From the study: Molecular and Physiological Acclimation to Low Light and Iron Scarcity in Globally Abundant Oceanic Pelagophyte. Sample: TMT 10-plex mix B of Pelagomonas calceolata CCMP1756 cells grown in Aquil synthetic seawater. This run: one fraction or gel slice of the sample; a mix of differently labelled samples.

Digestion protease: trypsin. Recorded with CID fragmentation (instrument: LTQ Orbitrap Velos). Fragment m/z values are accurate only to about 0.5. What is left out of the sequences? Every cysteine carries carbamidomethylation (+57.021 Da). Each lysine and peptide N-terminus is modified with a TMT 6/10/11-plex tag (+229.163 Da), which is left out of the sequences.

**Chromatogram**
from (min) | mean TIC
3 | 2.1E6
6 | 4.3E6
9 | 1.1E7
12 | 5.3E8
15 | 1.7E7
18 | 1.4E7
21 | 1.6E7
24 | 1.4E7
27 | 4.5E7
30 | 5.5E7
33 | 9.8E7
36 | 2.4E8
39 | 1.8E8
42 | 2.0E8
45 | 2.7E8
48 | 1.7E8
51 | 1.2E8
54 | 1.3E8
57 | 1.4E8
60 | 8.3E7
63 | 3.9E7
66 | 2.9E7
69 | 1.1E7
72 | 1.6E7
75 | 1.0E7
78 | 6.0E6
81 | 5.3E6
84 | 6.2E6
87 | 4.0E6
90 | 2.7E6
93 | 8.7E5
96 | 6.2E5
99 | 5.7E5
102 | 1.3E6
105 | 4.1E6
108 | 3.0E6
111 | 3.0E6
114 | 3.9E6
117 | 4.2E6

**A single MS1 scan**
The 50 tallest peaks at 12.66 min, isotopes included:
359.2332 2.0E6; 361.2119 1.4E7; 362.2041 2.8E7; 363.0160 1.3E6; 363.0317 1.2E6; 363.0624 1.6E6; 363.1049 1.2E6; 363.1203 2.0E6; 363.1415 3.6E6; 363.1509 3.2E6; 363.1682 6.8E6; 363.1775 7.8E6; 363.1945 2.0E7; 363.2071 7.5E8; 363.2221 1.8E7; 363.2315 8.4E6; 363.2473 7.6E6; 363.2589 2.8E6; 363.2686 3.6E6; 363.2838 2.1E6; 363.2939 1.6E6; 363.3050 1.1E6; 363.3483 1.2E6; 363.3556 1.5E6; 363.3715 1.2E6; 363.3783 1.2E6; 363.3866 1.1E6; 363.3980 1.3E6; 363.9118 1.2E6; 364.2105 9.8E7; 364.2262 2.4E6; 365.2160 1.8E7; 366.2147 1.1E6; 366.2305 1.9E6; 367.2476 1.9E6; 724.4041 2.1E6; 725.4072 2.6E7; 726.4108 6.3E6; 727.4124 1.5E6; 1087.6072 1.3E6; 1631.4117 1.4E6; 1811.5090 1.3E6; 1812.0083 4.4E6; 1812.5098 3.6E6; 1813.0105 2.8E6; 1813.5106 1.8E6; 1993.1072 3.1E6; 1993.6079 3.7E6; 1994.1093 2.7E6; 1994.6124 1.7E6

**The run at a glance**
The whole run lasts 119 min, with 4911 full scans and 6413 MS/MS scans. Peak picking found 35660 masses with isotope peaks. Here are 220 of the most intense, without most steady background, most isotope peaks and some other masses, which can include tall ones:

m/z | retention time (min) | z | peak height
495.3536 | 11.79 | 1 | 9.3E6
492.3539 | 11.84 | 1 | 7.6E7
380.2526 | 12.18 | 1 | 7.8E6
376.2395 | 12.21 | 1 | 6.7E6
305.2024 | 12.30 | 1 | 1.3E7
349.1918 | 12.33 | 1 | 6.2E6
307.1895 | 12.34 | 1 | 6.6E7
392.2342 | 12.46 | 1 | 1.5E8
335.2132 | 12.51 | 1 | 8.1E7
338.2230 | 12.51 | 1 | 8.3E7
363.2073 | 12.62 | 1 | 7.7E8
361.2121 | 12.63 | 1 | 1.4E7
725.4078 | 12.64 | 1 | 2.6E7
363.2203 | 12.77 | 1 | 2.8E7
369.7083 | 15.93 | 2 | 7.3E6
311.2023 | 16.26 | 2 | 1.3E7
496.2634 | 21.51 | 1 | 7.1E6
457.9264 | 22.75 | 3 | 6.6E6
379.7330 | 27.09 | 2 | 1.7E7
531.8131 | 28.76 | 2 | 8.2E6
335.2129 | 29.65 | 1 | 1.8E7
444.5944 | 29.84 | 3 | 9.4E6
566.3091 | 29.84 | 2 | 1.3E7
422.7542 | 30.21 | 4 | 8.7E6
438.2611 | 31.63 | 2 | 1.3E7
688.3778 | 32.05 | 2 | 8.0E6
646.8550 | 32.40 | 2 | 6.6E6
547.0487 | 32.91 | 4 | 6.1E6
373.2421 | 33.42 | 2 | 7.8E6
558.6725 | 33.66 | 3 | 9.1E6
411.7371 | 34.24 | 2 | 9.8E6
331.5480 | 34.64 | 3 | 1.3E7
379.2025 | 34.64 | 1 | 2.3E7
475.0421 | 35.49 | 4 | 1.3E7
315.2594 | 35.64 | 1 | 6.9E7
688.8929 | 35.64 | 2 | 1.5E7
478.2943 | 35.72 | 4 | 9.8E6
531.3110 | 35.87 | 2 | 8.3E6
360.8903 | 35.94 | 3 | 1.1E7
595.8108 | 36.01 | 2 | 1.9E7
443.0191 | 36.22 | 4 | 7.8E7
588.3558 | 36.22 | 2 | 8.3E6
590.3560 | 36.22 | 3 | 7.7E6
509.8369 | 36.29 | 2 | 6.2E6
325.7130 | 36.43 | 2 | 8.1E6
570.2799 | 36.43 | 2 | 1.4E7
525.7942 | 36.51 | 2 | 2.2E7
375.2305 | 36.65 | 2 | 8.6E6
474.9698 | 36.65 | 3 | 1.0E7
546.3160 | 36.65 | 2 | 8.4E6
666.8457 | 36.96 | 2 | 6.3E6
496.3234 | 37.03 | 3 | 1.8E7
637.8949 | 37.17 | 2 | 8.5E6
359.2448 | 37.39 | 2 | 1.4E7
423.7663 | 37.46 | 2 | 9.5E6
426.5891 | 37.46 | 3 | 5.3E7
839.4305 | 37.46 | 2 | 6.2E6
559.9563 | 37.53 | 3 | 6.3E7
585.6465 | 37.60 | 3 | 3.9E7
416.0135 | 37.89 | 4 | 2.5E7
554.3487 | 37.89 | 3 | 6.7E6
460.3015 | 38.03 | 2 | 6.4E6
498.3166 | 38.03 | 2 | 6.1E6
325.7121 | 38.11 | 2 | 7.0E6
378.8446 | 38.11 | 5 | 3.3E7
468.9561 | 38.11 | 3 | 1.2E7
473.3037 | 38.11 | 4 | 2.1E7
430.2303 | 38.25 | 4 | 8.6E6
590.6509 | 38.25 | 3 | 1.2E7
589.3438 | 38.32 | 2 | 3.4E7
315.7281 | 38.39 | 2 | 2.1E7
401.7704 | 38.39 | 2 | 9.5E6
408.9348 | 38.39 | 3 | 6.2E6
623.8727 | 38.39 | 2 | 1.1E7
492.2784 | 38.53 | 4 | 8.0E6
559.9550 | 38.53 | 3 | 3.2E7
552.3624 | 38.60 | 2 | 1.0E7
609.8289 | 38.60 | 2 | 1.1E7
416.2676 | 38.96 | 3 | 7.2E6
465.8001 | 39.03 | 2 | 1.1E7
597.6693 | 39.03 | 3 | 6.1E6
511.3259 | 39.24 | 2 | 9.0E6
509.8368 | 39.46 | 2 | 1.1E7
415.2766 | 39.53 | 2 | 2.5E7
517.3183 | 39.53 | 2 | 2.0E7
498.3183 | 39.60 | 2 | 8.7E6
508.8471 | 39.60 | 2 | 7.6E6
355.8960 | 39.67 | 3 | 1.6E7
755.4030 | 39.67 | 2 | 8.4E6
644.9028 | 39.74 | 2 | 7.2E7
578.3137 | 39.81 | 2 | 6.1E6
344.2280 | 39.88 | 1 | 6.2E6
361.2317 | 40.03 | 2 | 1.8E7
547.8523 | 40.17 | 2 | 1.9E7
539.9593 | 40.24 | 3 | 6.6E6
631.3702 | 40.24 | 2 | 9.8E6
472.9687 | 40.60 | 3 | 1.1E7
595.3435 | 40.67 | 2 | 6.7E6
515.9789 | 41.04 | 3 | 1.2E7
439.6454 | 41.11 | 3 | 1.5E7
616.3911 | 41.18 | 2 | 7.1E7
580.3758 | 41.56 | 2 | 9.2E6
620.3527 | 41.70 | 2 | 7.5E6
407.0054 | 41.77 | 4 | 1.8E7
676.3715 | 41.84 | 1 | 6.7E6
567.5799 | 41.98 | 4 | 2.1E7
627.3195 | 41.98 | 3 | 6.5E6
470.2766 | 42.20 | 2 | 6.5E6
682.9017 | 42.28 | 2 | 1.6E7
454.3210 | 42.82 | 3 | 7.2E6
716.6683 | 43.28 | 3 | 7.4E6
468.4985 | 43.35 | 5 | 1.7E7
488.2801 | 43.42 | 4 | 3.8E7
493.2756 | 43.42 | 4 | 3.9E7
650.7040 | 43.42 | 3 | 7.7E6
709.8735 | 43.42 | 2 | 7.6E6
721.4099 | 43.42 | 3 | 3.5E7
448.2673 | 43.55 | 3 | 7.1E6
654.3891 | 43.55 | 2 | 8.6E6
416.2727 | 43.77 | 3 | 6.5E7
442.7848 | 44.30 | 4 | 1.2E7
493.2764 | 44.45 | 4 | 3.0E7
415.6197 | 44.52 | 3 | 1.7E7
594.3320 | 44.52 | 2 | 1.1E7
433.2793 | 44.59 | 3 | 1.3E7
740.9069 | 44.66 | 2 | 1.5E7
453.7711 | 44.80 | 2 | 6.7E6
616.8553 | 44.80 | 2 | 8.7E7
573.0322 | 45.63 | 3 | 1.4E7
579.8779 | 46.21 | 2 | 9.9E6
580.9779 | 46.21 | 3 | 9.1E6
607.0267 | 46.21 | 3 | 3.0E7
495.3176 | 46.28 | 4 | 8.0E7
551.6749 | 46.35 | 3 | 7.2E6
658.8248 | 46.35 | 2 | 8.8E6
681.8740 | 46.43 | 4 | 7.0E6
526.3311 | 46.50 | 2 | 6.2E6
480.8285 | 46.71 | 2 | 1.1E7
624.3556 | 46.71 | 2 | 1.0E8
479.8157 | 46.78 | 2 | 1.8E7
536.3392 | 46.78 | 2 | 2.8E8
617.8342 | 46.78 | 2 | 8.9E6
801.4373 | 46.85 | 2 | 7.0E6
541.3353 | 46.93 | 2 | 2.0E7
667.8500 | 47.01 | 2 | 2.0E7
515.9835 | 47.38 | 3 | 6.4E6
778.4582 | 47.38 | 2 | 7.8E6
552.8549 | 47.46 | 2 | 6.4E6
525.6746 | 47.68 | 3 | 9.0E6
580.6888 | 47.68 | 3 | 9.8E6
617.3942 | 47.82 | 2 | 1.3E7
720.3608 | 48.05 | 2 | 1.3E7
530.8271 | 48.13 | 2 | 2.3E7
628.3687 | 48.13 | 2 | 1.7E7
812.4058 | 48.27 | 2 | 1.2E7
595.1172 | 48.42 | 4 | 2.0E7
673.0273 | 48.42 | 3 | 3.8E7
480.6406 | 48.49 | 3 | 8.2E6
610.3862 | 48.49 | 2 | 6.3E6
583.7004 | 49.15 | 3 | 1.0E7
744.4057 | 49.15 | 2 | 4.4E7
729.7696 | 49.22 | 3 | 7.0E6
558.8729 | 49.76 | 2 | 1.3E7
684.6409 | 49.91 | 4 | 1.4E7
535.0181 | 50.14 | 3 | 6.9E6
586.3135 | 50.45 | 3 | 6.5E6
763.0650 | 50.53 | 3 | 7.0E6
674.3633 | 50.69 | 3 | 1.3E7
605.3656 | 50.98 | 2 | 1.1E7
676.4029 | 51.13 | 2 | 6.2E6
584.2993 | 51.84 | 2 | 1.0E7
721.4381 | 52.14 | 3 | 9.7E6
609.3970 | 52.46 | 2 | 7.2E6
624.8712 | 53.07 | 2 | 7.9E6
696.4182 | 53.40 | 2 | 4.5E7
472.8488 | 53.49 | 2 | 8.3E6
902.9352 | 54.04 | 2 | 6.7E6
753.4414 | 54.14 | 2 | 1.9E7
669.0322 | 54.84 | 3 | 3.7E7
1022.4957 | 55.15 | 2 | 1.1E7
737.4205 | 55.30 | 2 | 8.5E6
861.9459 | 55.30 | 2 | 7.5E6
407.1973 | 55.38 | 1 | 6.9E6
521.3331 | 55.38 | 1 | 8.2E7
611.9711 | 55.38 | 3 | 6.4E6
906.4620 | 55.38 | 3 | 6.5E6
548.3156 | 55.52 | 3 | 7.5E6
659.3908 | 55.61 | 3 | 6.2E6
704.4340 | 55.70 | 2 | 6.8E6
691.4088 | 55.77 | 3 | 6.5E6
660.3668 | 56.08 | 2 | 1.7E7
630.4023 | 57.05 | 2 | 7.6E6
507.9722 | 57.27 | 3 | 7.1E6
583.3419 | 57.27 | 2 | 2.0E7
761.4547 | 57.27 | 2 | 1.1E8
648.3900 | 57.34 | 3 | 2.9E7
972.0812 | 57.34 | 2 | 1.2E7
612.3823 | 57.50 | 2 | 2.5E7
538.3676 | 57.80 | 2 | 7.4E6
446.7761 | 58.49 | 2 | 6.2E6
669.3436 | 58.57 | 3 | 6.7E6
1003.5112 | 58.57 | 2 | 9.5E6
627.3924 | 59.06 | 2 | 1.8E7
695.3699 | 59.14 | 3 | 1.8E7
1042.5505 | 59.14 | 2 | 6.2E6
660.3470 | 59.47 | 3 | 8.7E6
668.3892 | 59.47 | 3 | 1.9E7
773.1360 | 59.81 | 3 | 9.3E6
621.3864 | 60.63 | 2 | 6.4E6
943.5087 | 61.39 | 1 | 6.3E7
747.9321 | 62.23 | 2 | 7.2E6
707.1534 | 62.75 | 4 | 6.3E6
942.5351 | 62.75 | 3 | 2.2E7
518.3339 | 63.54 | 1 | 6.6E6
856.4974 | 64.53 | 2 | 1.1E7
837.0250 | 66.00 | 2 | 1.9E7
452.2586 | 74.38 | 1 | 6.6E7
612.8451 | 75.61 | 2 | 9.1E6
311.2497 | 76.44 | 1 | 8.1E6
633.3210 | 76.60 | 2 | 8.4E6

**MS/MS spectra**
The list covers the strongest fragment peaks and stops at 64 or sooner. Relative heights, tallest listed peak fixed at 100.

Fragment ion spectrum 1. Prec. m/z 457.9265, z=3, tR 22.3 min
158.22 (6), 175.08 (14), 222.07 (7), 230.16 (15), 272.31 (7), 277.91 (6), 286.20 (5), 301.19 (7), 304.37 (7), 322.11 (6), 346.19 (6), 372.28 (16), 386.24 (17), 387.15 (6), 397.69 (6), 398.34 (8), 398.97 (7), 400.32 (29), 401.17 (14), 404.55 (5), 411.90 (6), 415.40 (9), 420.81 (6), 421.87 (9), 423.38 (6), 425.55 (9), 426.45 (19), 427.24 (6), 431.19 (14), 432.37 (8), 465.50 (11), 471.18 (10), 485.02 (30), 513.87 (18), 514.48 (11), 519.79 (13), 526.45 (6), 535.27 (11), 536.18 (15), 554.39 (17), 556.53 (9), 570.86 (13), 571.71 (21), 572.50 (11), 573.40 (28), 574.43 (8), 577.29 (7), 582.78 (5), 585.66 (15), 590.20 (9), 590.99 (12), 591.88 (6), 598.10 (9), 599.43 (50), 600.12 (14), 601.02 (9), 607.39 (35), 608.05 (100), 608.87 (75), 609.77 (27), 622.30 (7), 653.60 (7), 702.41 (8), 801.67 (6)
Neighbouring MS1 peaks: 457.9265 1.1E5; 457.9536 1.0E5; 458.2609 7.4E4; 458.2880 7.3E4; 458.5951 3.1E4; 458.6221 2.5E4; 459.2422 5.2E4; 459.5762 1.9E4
Labelled peaks:
175.08: y1+
346.19: y3+
573.40: y5+
702.41: y6+
465.50: y8++
286.20: b3++
400.32: b5++
513.87: b7++
570.86: b8++
599.43: b9++
554.39: b3-NH3+
415.40: a2+
574.43: y5+ iso1
Candidates:
- GRQVEINNGR: 0.99
From: Plastid light harvesting protein (PECAL_6P09510, A0A8J2X4R3)

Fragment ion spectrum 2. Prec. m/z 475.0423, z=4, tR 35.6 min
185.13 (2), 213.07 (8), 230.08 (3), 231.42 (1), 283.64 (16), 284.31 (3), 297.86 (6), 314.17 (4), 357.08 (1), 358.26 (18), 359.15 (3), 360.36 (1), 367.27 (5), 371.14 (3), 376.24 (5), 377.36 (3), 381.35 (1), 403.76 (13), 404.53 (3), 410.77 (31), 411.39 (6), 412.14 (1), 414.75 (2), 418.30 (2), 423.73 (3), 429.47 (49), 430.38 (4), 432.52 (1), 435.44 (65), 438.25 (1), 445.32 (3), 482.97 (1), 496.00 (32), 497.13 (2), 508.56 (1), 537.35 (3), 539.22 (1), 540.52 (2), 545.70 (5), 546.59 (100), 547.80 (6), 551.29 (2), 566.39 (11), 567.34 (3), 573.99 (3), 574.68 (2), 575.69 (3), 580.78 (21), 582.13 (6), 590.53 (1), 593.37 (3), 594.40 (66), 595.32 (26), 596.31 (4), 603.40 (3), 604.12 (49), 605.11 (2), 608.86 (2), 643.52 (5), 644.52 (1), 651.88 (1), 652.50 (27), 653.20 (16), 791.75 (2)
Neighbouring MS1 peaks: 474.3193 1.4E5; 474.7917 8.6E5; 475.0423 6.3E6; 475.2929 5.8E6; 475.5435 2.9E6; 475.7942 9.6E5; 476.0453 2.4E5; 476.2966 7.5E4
Labelled peaks:
376.24: y1+
410.77: y3++
496.00: y5++
546.59: y6++
604.12: y7++
652.50: y8++
435.44: y8+++
358.26: b1+
594.40: b3+
403.76: b5++
429.47: a2+
566.39: a3+
359.15: b1+ iso1
595.32: b3+ iso1
Candidates:
- QVHPDTGISKK: 0.99
From: Histone H2B (PECAL_1P13530, A0A8J2WQN5)

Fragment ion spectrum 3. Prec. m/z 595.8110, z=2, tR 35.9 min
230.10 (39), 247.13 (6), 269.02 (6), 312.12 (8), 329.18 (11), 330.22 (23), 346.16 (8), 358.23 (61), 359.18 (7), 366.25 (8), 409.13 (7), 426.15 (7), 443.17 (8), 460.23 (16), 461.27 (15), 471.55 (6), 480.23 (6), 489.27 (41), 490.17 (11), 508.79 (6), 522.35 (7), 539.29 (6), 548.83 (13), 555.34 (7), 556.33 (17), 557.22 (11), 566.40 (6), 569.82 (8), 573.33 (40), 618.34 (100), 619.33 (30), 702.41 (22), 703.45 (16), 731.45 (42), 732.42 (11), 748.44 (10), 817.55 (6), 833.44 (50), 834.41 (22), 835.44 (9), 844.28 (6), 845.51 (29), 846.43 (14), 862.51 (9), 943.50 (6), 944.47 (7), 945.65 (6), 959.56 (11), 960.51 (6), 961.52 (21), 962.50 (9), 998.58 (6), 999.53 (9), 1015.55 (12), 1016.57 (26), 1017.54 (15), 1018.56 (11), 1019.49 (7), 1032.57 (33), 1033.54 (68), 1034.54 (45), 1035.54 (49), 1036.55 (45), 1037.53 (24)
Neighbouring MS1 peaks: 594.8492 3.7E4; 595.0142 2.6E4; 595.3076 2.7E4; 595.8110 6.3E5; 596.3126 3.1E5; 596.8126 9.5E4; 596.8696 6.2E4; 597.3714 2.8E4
Labelled peaks:
346.16: y3+
460.23: y4+
573.33: y5+
702.41: y6+
833.44: y7+
358.23: b1+
489.27: b2+
618.34: b3+
731.45: b4+
845.51: b5+
959.56: b6+
1016.57: b7+
329.18: y3-NH3+
555.34: y5-H2O+
556.33: y5-NH3+
998.58: b7-H2O+
999.53: b7-NH3+
330.22: a1+
817.55: a5+
359.18: b1+ iso1
490.17: b2+ iso1
619.33: b3+ iso1
732.42: b4+ iso1
834.41: y7+ iso1
846.43: b5+ iso1
960.51: b6+ iso1
1017.54: b7+ iso1
Candidates:
- QMELNNGR: 0.99
From: Plastid light harvesting protein (PECAL_3P08720, A0A8J2SF49)

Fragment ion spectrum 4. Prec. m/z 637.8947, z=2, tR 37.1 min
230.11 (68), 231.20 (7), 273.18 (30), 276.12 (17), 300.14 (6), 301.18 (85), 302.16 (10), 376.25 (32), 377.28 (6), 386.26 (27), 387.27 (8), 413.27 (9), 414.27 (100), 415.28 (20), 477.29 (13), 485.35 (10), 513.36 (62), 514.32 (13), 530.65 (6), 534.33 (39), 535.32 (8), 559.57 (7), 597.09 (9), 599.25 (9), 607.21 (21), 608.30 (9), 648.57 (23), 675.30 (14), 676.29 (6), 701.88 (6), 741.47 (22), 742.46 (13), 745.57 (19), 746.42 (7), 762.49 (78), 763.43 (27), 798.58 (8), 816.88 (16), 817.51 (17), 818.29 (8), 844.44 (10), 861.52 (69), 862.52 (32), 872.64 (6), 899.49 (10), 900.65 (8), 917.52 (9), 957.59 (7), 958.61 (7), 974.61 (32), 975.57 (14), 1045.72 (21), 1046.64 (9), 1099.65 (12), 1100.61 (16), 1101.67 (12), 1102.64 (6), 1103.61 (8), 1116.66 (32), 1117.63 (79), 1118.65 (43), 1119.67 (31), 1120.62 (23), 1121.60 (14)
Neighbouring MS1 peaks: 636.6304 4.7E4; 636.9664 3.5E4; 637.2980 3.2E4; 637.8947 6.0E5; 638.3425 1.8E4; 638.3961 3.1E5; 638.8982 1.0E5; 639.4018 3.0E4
Labelled peaks:
376.25: y1+
477.29: y2+
534.33: y3+
762.49: y5+
861.52: y6+
974.61: y7+
301.18: b1+
414.27: b2+
513.36: b3+
741.47: b5+
798.58: b6+
899.49: b7+
844.44: y6-NH3+
957.59: y7-NH3+
273.18: a1+
386.26: a2+
485.35: a3+
377.28: y1+ iso1
415.28: b2+ iso1
514.32: b3+ iso1
535.32: y3+ iso1
742.46: b5+ iso1
763.43: y5+ iso1
862.52: y6+ iso1
975.57: y7+ iso1
Candidates:
- AIVNNGTK: 0.99
From: Mitochondrial carrier protein (PCAL00307_LOCUS3813, A0A7S4E449)

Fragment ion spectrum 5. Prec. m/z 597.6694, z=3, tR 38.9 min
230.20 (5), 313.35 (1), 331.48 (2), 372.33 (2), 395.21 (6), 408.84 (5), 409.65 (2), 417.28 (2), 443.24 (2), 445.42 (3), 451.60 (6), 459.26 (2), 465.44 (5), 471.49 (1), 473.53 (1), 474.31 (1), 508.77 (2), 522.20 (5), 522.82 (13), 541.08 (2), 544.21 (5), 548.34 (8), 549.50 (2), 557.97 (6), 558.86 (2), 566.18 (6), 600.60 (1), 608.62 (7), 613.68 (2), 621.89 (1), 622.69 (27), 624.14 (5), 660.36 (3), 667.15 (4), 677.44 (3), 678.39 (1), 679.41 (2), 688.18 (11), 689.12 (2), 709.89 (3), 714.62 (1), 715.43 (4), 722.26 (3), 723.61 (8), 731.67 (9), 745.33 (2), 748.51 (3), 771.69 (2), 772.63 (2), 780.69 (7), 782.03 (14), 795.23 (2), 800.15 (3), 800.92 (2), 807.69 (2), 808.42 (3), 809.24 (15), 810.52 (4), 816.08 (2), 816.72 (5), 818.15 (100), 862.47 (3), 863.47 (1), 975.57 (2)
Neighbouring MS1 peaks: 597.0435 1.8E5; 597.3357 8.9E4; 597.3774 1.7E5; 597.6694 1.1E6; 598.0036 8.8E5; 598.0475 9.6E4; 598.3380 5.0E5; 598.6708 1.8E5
Labelled peaks:
548.34: y5+
677.44: y6+
748.51: y7+
862.47: y8+
667.15: y10++
816.72: b3+
408.84: b3++
465.44: b4++
522.82: b5++
557.97: b6++
622.69: b7++
688.18: b8++
723.61: b9++
780.69: b10++
809.24: b11++
549.50: y5+ iso1
678.39: y6+ iso1
863.47: y8+ iso1
Candidates:
- TQKLNAEMANGR: 0.99
From: a variant or close relative of Plastid light harvesting protein (PCAL00307_LOCUS10644, A0A7S3ZVJ4)

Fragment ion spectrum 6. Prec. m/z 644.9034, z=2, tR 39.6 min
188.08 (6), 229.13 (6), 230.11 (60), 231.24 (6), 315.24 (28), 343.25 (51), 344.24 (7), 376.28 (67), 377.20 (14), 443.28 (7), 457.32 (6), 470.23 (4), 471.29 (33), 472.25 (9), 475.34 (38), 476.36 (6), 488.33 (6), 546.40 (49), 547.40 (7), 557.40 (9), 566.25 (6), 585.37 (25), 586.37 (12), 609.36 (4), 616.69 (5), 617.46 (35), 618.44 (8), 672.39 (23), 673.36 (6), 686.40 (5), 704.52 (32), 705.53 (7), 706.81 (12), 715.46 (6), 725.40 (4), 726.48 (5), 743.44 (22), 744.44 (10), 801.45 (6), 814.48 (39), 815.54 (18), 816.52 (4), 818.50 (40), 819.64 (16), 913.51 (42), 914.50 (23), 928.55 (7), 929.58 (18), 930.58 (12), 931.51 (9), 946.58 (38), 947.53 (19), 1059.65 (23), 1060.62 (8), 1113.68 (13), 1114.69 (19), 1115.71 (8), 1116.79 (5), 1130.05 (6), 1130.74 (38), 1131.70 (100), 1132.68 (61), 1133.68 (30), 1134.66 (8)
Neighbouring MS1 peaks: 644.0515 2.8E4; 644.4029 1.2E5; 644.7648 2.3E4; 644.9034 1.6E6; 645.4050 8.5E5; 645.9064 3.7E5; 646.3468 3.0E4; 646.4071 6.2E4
Labelled peaks:
376.28: y1+
475.34: y2+
546.40: y3+
617.46: y4+
704.52: y5+
818.50: y6+
946.58: y7+
343.25: b1+
471.29: b2+
585.37: b3+
672.39: b4+
743.44: b5+
814.48: b6+
913.51: b7+
457.32: y2-H2O+
686.40: y5-H2O+
801.45: y6-NH3+
928.55: y7-H2O+
929.58: y7-NH3+
725.40: b5-H2O+
726.48: b5-NH3+
315.24: a1+
443.28: a2+
557.40: a3+
715.46: a5+
377.20: y1+ iso1
472.25: b2+ iso1
476.36: y2+ iso1
547.40: y3+ iso1
586.37: b3+ iso1
618.44: y4+ iso1
673.36: b4+ iso1
705.53: y5+ iso1
744.44: b5+ iso1
815.54: b6+ iso1
819.64: y6+ iso1
914.50: b7+ iso1
930.58: y7-NH3+ iso1
947.53: y7+ iso1
Candidates:
- LQNSAAVK: 0.99
From: Uncharacterized protein (PCAL00307_LOCUS6637, A0A7S4E5T7)

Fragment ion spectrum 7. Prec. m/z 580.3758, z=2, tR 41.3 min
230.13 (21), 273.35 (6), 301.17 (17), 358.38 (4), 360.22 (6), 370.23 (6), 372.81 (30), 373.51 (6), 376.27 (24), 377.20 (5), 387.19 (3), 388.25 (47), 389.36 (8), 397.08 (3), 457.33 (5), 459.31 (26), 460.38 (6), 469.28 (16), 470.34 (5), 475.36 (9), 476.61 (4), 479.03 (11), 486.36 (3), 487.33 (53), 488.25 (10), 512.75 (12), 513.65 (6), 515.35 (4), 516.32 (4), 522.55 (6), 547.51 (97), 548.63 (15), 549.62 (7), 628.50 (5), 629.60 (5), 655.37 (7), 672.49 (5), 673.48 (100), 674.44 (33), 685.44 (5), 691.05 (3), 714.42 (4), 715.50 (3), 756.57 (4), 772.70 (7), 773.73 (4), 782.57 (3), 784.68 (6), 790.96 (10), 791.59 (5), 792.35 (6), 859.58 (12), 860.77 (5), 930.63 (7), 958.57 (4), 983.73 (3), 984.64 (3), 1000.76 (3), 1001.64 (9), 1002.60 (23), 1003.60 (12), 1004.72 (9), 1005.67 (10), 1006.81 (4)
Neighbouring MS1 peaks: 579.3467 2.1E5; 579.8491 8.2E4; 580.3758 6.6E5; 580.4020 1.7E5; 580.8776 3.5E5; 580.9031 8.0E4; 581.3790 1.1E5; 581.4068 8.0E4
Labelled peaks:
376.27: y1+
475.36: y2+
673.48: y4+
859.58: y6+
301.17: b1+
388.25: b2+
487.33: b3+
685.44: b5+
358.38: y1-H2O+
457.33: y2-H2O+
655.37: y4-H2O+
370.23: b2-H2O+
469.28: b3-H2O+
360.22: a2+
459.31: a3+
377.20: y1+ iso1
389.36: b2+ iso1
488.25: b3+ iso1
674.44: y4+ iso1
860.77: y6+ iso1
Candidates:
- ASVPTVK: 0.95
From: Phosphoglycerate kinase (PCAL00307_LOCUS12617, A0A7S4E910)

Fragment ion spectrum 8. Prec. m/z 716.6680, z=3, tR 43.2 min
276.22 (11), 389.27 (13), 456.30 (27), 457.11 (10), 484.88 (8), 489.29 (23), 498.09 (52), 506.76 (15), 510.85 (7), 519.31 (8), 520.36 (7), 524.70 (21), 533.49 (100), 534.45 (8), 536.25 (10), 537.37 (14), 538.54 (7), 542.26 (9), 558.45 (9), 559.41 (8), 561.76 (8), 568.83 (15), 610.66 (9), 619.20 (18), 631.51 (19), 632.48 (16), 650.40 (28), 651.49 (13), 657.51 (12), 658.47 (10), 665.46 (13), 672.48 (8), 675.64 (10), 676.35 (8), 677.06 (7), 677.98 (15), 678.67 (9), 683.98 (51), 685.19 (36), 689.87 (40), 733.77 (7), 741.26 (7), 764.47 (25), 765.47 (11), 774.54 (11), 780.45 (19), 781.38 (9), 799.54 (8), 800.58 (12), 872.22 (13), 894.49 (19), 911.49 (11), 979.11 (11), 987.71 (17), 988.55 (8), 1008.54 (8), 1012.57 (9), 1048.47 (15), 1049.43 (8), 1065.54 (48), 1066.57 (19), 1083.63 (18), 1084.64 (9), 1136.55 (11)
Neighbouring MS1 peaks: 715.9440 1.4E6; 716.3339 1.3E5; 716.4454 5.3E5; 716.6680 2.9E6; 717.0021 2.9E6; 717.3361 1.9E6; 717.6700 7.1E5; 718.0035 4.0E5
Labelled peaks:
276.22: y2+
389.27: y3+
536.25: y4+
665.46: y5+
780.45: y6+
894.49: y7+
1008.54: y8+
1065.54: y9+
533.49: y9++
1136.55: y10+
568.83: y10++
537.37: b3+
650.40: b4+
764.47: b5+
911.49: b6+
1012.57: b7+
1083.63: b8+
542.26: b8++
987.71: b16++
1048.47: y9-NH3+
683.98: y12-H2O++
561.76: b9-H2O++
651.49: b4+ iso1
765.47: b5+ iso1
781.38: y6+ iso1
1049.43: y9-NH3+ iso1
1066.57: y9+ iso1
1084.64: b8+ iso1
Candidates:
- GSYLNM[+15.9949]TAGNNDEM[+15.9949]ITR: 0.99
From: Ribulose bisphosphate carboxylase large chain (PCAL00307_LOCUS749, A0A7S3ZJL7)

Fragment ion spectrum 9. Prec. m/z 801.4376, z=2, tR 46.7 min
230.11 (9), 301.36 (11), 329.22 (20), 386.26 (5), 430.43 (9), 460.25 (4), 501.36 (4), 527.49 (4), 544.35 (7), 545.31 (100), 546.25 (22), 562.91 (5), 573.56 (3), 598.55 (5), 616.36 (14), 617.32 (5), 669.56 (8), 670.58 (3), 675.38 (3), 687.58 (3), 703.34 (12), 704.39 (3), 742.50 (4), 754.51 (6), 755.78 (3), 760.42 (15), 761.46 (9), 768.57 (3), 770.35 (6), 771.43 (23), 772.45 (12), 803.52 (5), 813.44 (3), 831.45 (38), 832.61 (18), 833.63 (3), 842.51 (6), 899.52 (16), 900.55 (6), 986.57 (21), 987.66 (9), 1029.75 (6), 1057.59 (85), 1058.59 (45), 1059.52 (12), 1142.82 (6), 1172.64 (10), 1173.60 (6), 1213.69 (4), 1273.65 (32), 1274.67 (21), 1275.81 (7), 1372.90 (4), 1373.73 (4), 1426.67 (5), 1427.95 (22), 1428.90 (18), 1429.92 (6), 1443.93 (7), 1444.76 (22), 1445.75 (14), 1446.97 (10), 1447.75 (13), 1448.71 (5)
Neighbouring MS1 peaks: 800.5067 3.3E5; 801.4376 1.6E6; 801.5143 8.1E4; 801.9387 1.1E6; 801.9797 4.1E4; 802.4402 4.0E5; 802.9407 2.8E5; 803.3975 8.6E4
Labelled peaks:
460.25: y4+
771.43: y7+
386.26: y7++
842.51: y8+
899.52: y9+
986.57: y10+
1057.59: y11+
1172.64: y12+
1273.65: y13+
329.22: b1+
430.43: b2+
545.31: b3+
616.36: b4+
703.34: b5+
760.42: b6+
831.45: b7+
1213.69: b11+
754.51: y7-NH3+
742.50: b6-H2O+
813.44: b7-H2O+
301.36: a1+
675.38: a5+
803.52: a7+
546.25: b3+ iso1
617.32: b4+ iso1
704.39: b5+ iso1
761.46: b6+ iso1
772.45: y7+ iso1
832.61: b7+ iso1
987.66: y10+ iso1
1058.59: y11+ iso1
1173.60: y12+ iso1
1274.67: y13+ iso1
Candidates:
- VTDASGAPTLAVDR: 0.99
From: EGF-like domain-containing protein (PECAL_6P06150, A0A8J2X3H4)

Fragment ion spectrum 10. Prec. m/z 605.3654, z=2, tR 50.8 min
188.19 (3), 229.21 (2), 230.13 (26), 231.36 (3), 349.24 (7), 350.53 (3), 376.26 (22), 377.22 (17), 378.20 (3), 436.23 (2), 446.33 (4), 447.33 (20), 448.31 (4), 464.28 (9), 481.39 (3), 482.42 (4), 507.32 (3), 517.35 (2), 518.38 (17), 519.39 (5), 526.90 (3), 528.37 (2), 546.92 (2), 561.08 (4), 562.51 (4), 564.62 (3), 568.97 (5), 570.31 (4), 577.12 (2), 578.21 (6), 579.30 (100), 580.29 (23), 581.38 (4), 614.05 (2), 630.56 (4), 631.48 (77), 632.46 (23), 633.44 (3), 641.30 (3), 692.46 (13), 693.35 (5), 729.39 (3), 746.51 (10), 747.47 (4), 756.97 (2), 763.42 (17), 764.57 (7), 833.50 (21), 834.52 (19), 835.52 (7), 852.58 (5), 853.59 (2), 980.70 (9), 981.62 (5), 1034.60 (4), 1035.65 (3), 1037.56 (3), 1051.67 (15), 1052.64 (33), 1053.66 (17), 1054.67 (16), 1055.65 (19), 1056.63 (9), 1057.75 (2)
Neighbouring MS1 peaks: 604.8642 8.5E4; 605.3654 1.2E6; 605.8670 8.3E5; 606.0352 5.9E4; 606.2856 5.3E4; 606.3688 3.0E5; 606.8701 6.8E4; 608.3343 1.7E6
Labelled peaks:
376.26: y1+
447.33: y2+
518.38: y3+
631.48: y4+
746.51: y5+
833.50: y6+
377.22: b1+
464.28: b2+
579.30: b3+
692.46: b4+
763.42: b5+
729.39: y5-NH3+
446.33: b2-H2O+
349.24: a1+
436.23: a2+
378.20: b1+ iso1
448.31: y2+ iso1
519.39: y3+ iso1
580.29: b3+ iso1
632.46: y4+ iso1
693.35: b4+ iso1
747.47: y5+ iso1
764.57: b5+ iso1
Candidates:
- FSDLAAK: 0.99
From: Uncharacterized protein (PCAL00307_LOCUS12915, A0A7S4E918)

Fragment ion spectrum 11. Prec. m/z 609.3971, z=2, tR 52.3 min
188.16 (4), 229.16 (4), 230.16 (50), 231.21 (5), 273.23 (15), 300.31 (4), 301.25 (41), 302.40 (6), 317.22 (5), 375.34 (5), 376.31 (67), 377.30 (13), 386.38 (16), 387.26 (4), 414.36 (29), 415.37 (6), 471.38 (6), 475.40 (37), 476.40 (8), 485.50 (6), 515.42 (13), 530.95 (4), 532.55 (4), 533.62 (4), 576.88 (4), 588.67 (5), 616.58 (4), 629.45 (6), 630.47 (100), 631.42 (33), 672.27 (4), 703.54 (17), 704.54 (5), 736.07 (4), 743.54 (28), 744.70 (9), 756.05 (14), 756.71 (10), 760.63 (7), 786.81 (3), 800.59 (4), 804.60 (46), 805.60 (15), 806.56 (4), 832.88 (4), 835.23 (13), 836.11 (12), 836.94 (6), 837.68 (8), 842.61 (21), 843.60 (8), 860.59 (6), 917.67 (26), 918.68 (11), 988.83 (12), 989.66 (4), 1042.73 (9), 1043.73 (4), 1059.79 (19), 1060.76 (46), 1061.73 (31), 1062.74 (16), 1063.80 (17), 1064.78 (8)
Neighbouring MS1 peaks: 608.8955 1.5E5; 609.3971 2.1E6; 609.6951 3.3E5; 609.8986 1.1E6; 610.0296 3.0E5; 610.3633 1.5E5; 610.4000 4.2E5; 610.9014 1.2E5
Labelled peaks:
376.31: y1+
475.40: y2+
703.54: y4+
804.60: y5+
917.67: y6+
301.25: b1+
414.36: b2+
515.42: b3+
630.47: b4+
743.54: b5+
842.61: b6+
273.23: a1+
386.38: a2+
377.30: y1+ iso1
415.37: b2+ iso1
476.40: y2+ iso1
631.42: b4+ iso1
704.54: y4+ iso1
744.70: b5+ iso1
805.60: y5+ iso1
843.60: b6+ iso1
918.68: y6+ iso1
Candidates:
- AITDIVK: 0.99
From: methionine adenosyltransferase (PECAL_5P18070, A0A8J2T0S0)

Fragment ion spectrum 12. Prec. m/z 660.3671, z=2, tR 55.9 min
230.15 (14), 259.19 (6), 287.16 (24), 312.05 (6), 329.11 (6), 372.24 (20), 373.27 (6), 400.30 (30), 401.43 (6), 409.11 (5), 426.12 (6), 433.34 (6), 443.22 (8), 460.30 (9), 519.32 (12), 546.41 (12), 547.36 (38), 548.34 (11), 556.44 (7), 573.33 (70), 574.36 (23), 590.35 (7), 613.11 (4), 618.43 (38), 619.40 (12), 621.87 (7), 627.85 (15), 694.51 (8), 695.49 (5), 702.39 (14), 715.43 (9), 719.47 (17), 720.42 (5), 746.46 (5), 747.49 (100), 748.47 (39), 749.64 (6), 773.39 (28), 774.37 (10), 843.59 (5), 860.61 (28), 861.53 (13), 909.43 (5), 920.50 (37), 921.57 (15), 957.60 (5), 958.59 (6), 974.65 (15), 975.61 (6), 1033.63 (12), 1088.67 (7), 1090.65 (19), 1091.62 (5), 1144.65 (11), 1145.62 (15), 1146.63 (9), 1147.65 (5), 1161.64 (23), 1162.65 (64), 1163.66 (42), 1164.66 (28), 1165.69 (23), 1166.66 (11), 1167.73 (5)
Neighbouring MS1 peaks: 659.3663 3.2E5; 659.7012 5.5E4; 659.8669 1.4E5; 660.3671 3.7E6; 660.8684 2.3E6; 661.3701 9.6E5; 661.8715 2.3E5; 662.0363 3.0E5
Labelled peaks:
460.30: y4+
573.33: y5+
702.39: y6+
773.39: y7+
920.50: y8+
1033.63: y9+
400.30: b2+
547.36: b3+
618.43: b4+
747.49: b5+
860.61: b6+
974.65: b7+
1088.67: b8+
1145.62: b9+
329.11: y3-NH3+
443.22: y4-NH3+
556.44: y5-NH3+
957.60: b7-NH3+
259.19: a1+
372.24: a2+
519.32: a3+
590.35: a4+
719.47: a5+
287.16: b1+ or y5++
401.43: b2+ iso1
548.34: b3+ iso1
574.36: y5+ iso1
619.40: b4+ iso1
748.47: b5+ iso1
774.37: y7+ iso1
861.53: b6+ iso1
921.57: y8+ iso1
975.61: b7+ iso1
1146.63: b9+ iso1
Candidates:
- GLFAEINNGR: 0.99
From: Uncharacterized protein (PECAL_5P16250, A0A8J2X370)

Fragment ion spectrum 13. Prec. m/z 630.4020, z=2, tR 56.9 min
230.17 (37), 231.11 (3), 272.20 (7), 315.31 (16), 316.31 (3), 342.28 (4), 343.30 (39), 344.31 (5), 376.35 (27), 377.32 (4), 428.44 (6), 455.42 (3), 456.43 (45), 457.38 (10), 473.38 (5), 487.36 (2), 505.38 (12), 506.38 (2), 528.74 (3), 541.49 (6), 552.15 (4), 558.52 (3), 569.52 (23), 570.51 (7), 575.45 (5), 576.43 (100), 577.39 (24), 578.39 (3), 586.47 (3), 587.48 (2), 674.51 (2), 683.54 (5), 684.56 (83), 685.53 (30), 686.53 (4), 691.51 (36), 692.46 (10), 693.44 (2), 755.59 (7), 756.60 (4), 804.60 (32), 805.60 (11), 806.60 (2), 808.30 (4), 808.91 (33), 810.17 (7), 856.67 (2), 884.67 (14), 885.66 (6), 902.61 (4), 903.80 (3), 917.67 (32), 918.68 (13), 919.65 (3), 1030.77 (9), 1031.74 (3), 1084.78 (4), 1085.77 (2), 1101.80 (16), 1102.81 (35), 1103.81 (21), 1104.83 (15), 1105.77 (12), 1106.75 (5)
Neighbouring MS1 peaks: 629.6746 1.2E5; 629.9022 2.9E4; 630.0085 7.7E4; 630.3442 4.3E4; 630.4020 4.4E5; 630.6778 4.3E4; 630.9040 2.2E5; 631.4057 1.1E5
Labelled peaks:
376.35: y1+
505.38: y2+
576.43: y3+
691.51: y4+
804.60: y5+
917.67: y6+
343.30: b1+
456.43: b2+
569.52: b3+
684.56: b4+
755.59: b5+
884.67: b6+
487.36: y2-H2O+
558.52: y3-H2O+
674.51: y4-NH3+
315.31: a1+
428.44: a2+
541.49: a3+
856.67: a6+
377.32: y1+ iso1
457.38: b2+ iso1
506.38: y2+ iso1
570.51: b3+ iso1
577.39: y3+ iso1
685.53: b4+ iso1
692.46: y4+ iso1
756.60: b5+ iso1
805.60: y5+ iso1
885.66: b6+ iso1
918.68: y6+ iso1
Candidates:
- LLLDAEK: 0.99
From: Arginine kinase (PECAL_2P14580, A0A8J2WWC0)

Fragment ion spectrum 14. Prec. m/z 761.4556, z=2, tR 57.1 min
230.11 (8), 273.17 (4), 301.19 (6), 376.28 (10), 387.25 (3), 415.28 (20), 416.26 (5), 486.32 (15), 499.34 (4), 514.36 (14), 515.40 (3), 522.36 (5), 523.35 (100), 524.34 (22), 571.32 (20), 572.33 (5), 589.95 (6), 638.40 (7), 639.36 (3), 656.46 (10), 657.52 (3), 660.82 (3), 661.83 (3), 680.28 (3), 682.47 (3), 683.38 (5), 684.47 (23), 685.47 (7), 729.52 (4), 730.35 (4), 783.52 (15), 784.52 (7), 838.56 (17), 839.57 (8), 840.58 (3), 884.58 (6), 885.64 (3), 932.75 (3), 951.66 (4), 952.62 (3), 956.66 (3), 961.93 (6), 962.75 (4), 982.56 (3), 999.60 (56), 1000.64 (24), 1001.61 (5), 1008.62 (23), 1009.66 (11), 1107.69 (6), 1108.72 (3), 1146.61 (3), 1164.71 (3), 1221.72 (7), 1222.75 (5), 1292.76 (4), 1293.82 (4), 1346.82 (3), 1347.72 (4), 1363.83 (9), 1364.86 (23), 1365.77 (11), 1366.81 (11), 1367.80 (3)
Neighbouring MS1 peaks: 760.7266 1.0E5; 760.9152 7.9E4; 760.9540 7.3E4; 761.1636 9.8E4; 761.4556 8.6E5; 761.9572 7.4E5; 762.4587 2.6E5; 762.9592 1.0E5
Labelled peaks:
376.28: y1+
523.35: y2+
638.40: y3+
838.56: y5+
951.66: y6+
1008.62: y7+
1107.69: y8+
1221.72: y9+
301.19: b1+
415.28: b2+
514.36: b3+
571.32: b4+
684.47: b5+
783.52: b6+
884.58: b7+
999.60: b8+
1146.61: b9+
982.56: b8-NH3+
273.17: a1+
387.25: a2+
486.32: a3+
656.46: a5+
416.26: b2+ iso1
515.40: b3+ iso1
524.34: y2+ iso1
572.33: b4+ iso1
639.36: y3+ iso1
685.47: b5+ iso1
784.52: b6+ iso1
839.57: y5+ iso1
885.64: b7+ iso1
952.62: y6+ iso1
1000.64: b8+ iso1
1009.66: y7+ iso1
1108.72: y8+ iso1
1222.75: y9+ iso1
Candidates:
- ANVGLVTDFK: 0.99
From: Mannan endo-1,6-alpha-mannosidase (PECAL_2P09050, A0A8J2SAQ3)

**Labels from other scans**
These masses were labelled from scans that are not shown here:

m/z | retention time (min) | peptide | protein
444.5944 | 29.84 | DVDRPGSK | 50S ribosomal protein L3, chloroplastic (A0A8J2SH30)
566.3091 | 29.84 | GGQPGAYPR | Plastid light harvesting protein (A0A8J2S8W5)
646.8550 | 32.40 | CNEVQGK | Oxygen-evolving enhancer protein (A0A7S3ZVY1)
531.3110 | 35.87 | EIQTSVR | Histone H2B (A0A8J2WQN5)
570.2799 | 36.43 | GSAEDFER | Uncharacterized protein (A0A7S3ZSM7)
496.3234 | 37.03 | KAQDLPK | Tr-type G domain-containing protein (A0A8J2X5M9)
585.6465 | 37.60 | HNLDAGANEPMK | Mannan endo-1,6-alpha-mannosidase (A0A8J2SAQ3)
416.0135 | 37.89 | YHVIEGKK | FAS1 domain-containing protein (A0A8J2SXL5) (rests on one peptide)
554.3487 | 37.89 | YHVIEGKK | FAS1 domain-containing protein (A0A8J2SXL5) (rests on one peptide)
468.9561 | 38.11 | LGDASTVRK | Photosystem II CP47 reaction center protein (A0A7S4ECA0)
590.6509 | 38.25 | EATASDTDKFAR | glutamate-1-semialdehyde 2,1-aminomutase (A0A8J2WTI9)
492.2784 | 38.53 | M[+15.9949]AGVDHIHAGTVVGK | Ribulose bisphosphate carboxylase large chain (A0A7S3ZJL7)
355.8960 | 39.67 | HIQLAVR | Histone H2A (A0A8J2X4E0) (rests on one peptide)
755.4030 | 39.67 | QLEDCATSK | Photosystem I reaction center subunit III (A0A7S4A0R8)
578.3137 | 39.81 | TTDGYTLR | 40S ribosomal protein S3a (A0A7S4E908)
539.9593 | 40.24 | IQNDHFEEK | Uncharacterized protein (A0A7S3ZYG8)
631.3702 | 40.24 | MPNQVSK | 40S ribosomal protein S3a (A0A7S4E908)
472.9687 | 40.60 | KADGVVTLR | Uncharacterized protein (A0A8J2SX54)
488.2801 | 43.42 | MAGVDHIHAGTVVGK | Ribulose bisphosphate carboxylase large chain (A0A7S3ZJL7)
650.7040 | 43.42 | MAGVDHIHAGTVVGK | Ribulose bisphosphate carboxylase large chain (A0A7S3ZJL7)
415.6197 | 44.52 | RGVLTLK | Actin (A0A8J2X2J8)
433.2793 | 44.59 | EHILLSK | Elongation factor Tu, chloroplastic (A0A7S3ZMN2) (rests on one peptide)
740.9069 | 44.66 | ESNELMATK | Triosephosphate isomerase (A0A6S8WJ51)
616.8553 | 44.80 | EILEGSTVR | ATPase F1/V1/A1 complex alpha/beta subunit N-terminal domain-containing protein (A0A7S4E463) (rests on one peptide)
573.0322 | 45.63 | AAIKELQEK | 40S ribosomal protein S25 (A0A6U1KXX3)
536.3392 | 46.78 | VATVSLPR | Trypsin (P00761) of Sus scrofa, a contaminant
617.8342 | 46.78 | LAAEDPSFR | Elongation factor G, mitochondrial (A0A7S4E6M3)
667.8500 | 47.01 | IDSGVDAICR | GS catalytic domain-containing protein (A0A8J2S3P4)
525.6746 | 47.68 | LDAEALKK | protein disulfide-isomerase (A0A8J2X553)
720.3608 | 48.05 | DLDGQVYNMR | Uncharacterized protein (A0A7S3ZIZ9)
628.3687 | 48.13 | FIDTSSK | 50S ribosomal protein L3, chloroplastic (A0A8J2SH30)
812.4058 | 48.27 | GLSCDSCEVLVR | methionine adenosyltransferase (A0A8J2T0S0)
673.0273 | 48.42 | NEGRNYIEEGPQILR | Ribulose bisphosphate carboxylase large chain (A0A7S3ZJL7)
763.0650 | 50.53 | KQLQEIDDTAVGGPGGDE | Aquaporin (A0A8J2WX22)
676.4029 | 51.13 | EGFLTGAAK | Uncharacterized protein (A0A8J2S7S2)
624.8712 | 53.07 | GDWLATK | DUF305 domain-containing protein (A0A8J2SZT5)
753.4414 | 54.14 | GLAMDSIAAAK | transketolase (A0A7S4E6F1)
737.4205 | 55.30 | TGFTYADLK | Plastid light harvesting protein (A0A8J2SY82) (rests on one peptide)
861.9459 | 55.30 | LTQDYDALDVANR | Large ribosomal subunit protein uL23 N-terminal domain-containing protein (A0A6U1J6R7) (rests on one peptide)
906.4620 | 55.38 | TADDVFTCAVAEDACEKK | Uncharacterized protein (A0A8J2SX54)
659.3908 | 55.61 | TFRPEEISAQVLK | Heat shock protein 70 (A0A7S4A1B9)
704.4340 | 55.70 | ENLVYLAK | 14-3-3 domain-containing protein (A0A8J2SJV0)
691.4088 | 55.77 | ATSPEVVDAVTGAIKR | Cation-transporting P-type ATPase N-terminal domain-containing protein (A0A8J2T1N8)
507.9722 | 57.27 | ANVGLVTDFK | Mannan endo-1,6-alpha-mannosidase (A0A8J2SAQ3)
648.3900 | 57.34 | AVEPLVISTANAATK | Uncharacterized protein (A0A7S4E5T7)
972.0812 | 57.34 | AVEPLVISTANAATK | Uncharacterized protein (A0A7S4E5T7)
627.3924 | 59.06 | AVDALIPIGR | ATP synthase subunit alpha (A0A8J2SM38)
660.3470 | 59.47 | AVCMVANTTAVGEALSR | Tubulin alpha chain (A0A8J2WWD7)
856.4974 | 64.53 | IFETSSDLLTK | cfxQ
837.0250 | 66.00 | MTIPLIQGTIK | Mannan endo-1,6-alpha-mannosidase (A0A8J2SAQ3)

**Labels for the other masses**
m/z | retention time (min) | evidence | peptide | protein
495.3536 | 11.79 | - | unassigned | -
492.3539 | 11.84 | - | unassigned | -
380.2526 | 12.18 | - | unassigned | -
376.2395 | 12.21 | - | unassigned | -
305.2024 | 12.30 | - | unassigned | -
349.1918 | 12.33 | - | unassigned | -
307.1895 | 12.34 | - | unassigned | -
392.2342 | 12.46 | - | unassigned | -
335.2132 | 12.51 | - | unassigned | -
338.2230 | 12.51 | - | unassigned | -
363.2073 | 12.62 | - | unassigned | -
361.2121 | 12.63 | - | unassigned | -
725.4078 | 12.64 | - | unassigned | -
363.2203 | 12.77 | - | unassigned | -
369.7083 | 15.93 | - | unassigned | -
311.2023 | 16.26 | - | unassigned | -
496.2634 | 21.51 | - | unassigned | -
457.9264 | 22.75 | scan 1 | GRQVEINNGR | Plastid light harvesting protein (A0A8J2X4R3)
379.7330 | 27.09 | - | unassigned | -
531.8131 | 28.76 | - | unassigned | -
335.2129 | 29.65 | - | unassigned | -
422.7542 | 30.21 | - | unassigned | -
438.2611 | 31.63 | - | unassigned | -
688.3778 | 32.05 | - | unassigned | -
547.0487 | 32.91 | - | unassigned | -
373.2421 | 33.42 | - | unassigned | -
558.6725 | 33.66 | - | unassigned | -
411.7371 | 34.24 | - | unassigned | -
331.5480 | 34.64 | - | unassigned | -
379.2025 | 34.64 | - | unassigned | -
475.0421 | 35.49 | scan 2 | QVHPDTGISKK | Histone H2B (A0A8J2WQN5)
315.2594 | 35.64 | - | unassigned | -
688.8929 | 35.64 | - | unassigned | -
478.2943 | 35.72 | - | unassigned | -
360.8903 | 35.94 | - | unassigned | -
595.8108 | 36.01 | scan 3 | QMELNNGR | Plastid light harvesting protein (A0A8J2SF49)
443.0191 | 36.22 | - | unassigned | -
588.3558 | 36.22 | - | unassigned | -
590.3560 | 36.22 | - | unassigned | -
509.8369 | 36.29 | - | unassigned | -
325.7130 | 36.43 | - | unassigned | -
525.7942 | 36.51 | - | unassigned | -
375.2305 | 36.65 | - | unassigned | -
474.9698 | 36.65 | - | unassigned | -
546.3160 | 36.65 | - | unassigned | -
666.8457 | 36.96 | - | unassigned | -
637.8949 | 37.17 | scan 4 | AIVNNGTK | Mitochondrial carrier protein (A0A7S4E449)
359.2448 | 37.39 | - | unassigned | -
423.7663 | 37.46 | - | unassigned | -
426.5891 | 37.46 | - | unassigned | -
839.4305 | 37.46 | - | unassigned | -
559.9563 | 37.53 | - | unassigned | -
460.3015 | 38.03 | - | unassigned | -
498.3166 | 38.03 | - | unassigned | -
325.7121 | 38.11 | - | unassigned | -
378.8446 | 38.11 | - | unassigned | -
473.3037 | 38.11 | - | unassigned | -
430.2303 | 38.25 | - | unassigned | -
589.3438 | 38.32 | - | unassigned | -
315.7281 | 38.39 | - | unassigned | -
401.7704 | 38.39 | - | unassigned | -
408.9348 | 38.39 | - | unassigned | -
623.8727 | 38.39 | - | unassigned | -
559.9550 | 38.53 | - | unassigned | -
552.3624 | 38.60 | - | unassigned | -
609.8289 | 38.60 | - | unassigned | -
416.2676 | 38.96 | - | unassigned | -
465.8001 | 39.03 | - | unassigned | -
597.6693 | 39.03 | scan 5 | TQKLNAEMANGR | a variant or close relative of Plastid light harvesting protein (A0A7S3ZVJ4)
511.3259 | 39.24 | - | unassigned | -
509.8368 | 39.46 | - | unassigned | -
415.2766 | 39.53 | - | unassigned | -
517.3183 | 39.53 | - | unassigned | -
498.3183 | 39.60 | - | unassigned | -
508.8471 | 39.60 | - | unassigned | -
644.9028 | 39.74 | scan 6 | LQNSAAVK | Uncharacterized protein (A0A7S4E5T7)
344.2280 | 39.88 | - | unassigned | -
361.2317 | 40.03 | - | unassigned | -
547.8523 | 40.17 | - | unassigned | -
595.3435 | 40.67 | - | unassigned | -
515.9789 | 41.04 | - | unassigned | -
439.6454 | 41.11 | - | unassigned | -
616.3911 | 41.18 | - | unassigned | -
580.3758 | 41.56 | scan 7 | ASVPTVK | Phosphoglycerate kinase (A0A7S4E910)
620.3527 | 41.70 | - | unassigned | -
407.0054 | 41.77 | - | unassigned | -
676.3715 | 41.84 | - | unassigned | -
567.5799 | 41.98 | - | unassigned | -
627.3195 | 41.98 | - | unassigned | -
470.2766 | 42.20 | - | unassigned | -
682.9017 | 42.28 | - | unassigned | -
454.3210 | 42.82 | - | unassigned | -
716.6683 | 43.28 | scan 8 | GSYLNM[+15.9949]TAGNNDEM[+15.9949]ITR | Ribulose bisphosphate carboxylase large chain (A0A7S3ZJL7)
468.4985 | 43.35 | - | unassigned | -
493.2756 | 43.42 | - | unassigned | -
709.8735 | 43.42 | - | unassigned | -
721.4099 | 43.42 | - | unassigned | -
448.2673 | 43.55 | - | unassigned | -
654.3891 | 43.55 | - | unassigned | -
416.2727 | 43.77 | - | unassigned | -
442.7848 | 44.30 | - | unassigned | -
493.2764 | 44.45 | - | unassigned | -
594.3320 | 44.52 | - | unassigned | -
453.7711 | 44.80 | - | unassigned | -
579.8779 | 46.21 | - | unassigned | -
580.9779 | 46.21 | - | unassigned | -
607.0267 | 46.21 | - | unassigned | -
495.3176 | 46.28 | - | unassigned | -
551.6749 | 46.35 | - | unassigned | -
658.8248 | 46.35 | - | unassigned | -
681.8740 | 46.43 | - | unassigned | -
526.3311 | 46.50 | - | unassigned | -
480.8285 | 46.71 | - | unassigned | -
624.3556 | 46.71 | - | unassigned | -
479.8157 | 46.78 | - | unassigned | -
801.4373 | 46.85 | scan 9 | VTDASGAPTLAVDR | EGF-like domain-containing protein (A0A8J2X3H4)
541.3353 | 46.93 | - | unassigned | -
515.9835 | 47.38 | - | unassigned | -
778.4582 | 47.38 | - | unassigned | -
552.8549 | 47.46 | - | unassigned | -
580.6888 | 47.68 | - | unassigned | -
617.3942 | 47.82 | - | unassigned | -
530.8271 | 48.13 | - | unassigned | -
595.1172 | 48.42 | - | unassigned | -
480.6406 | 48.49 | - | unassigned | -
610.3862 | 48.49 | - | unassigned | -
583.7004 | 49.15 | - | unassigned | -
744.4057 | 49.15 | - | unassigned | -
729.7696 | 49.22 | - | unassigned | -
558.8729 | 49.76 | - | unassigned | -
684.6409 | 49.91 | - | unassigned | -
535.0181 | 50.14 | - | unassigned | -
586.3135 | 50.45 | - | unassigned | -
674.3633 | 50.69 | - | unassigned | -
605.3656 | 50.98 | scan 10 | FSDLAAK | Uncharacterized protein (A0A7S4E918)
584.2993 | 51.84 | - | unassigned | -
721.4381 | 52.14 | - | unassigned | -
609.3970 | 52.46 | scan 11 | AITDIVK | methionine adenosyltransferase (A0A8J2T0S0)
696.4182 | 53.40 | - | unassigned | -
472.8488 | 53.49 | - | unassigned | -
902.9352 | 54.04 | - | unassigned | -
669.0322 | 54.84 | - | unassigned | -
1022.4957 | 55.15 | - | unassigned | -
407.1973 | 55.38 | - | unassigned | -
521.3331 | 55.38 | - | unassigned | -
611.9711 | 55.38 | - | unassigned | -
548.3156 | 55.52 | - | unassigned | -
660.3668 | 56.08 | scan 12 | GLFAEINNGR | Uncharacterized protein (A0A8J2X370)
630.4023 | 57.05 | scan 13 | LLLDAEK | Arginine kinase (A0A8J2WWC0)
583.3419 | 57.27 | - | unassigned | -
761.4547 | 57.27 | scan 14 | ANVGLVTDFK | Mannan endo-1,6-alpha-mannosidase (A0A8J2SAQ3)
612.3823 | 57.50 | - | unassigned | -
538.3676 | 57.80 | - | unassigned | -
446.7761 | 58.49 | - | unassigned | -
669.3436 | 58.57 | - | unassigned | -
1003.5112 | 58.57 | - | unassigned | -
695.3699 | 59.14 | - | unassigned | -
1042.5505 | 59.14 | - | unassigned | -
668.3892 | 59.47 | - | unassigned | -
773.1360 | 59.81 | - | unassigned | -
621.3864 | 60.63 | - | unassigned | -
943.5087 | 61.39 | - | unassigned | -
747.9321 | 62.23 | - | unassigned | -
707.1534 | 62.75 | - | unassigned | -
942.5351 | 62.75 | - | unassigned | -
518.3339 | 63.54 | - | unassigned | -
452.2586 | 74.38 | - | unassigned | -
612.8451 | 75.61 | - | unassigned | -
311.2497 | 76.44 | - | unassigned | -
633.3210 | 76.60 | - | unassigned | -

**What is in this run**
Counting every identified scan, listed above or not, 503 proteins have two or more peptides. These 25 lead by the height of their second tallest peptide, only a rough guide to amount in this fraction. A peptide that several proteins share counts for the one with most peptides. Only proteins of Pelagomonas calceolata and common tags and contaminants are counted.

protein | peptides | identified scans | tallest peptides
Mannan endo-1,6-alpha-mannosidase (PECAL_2P09050, A0A8J2SAQ3) | 9 | 16 | 1.1E8 3.9E7 1.9E7
Ribulose bisphosphate carboxylase large chain (PCAL00307_LOCUS749, A0A7S3ZJL7) | 12 | 20 | 3.8E7 3.8E7 7.4E6
Uncharacterized protein (PCAL00307_LOCUS6637, A0A7S4E5T7) | 5 | 6 | 7.2E7 2.9E7 2.2E6
50S ribosomal protein L3, chloroplastic (PECAL_3P16720, A0A8J2SH30) | 3 | 4 | 1.7E7 9.4E6 1.9E6
Uncharacterized protein (PECAL_1P12070, A0A8J2S487) | 2 | 3 | 1.3E7 8.5E6
Histone H2B (PECAL_1P13530, A0A8J2WQN5) | 8 | 11 | 1.3E7 8.3E6 4.6E6
methionine adenosyltransferase (PECAL_5P18070, A0A8J2T0S0) | 2 | 2 | 1.2E7 7.2E6
glutamate-1-semialdehyde 2,1-aminomutase (PECAL_2P07210, A0A8J2WTI9) | 3 | 3 | 1.2E7 6.9E6 2.3E6
Uncharacterized protein (PECAL_5P24030, A0A8J2SX54) | 8 | 11 | 1.1E7 6.5E6 1.0E6
40S ribosomal protein S3a (PCAL00307_LOCUS13193, A0A7S4E908) | 3 | 3 | 9.8E6 6.1E6 1.7E5
Histone H4 (PCAL00307_LOCUS446, A0A7S3ZJB1) | 3 | 4 | 1.1E8 6.0E6 1.0E6
Photosystem II CP47 reaction center protein (PCAL00307_LOCUS18844, A0A7S4ECA0) | 5 | 8 | 1.2E7 5.8E6 4.7E6
Actin (PECAL_3P16930, A0A8J2X2J8) | 5 | 7 | 1.7E7 5.4E6 3.7E5
protein disulfide-isomerase (PECAL_4P27180, A0A8J2X553) | 3 | 3 | 9.0E6 4.8E6 7.4E5
40S ribosomal protein S6 (PCAL00307_LOCUS730, A0A7S3ZJK9) | 4 | 5 | 6.6E6 4.5E6 9.2E4
Uncharacterized protein (PCAL00307_LOCUS65, A0A7S3ZIZ9) | 6 | 11 | 1.3E7 4.3E6 3.8E6
Mitochondrial carrier protein (PCAL00307_LOCUS3813, A0A7S4E449) | 2 | 2 | 8.5E6 4.2E6
Plastid light harvesting protein (PCAL00307_LOCUS10644, A0A7S3ZVJ4) | 3 | 5 | 6.1E6 4.1E6 3.9E6
14-3-3 domain-containing protein (PECAL_4P08610, A0A8J2SJV0) | 5 | 6 | 6.8E6 4.0E6 4.1E5
Aquaporin (PECAL_1P13070, A0A8J2WX22) | 2 | 3 | 7.0E6 4.0E6
phosphoserine transaminase (PCAL00307_LOCUS2820, A0A6S8RHA1) | 3 | 4 | 9.5E6 3.8E6 1.9E6
TOG domain-containing protein (PCAL00307_LOCUS10282, A0A7S3ZV50) | 4 | 5 | 3.7E6 3.6E6 6.8E4
Tr-type G domain-containing protein (PECAL_5P09360, A0A8J2X5M9) | 10 | 12 | 1.8E7 3.5E6 2.5E6
Phosphoglycerate kinase (PCAL00307_LOCUS12617, A0A7S4E910) | 6 | 7 | 9.2E6 3.5E6 8.6E5
Cation-transporting P-type ATPase N-terminal domain-containing protein (PECAL_6P04890, A0A8J2T1N8) | 8 | 11 | 6.5E6 3.4E6 2.6E6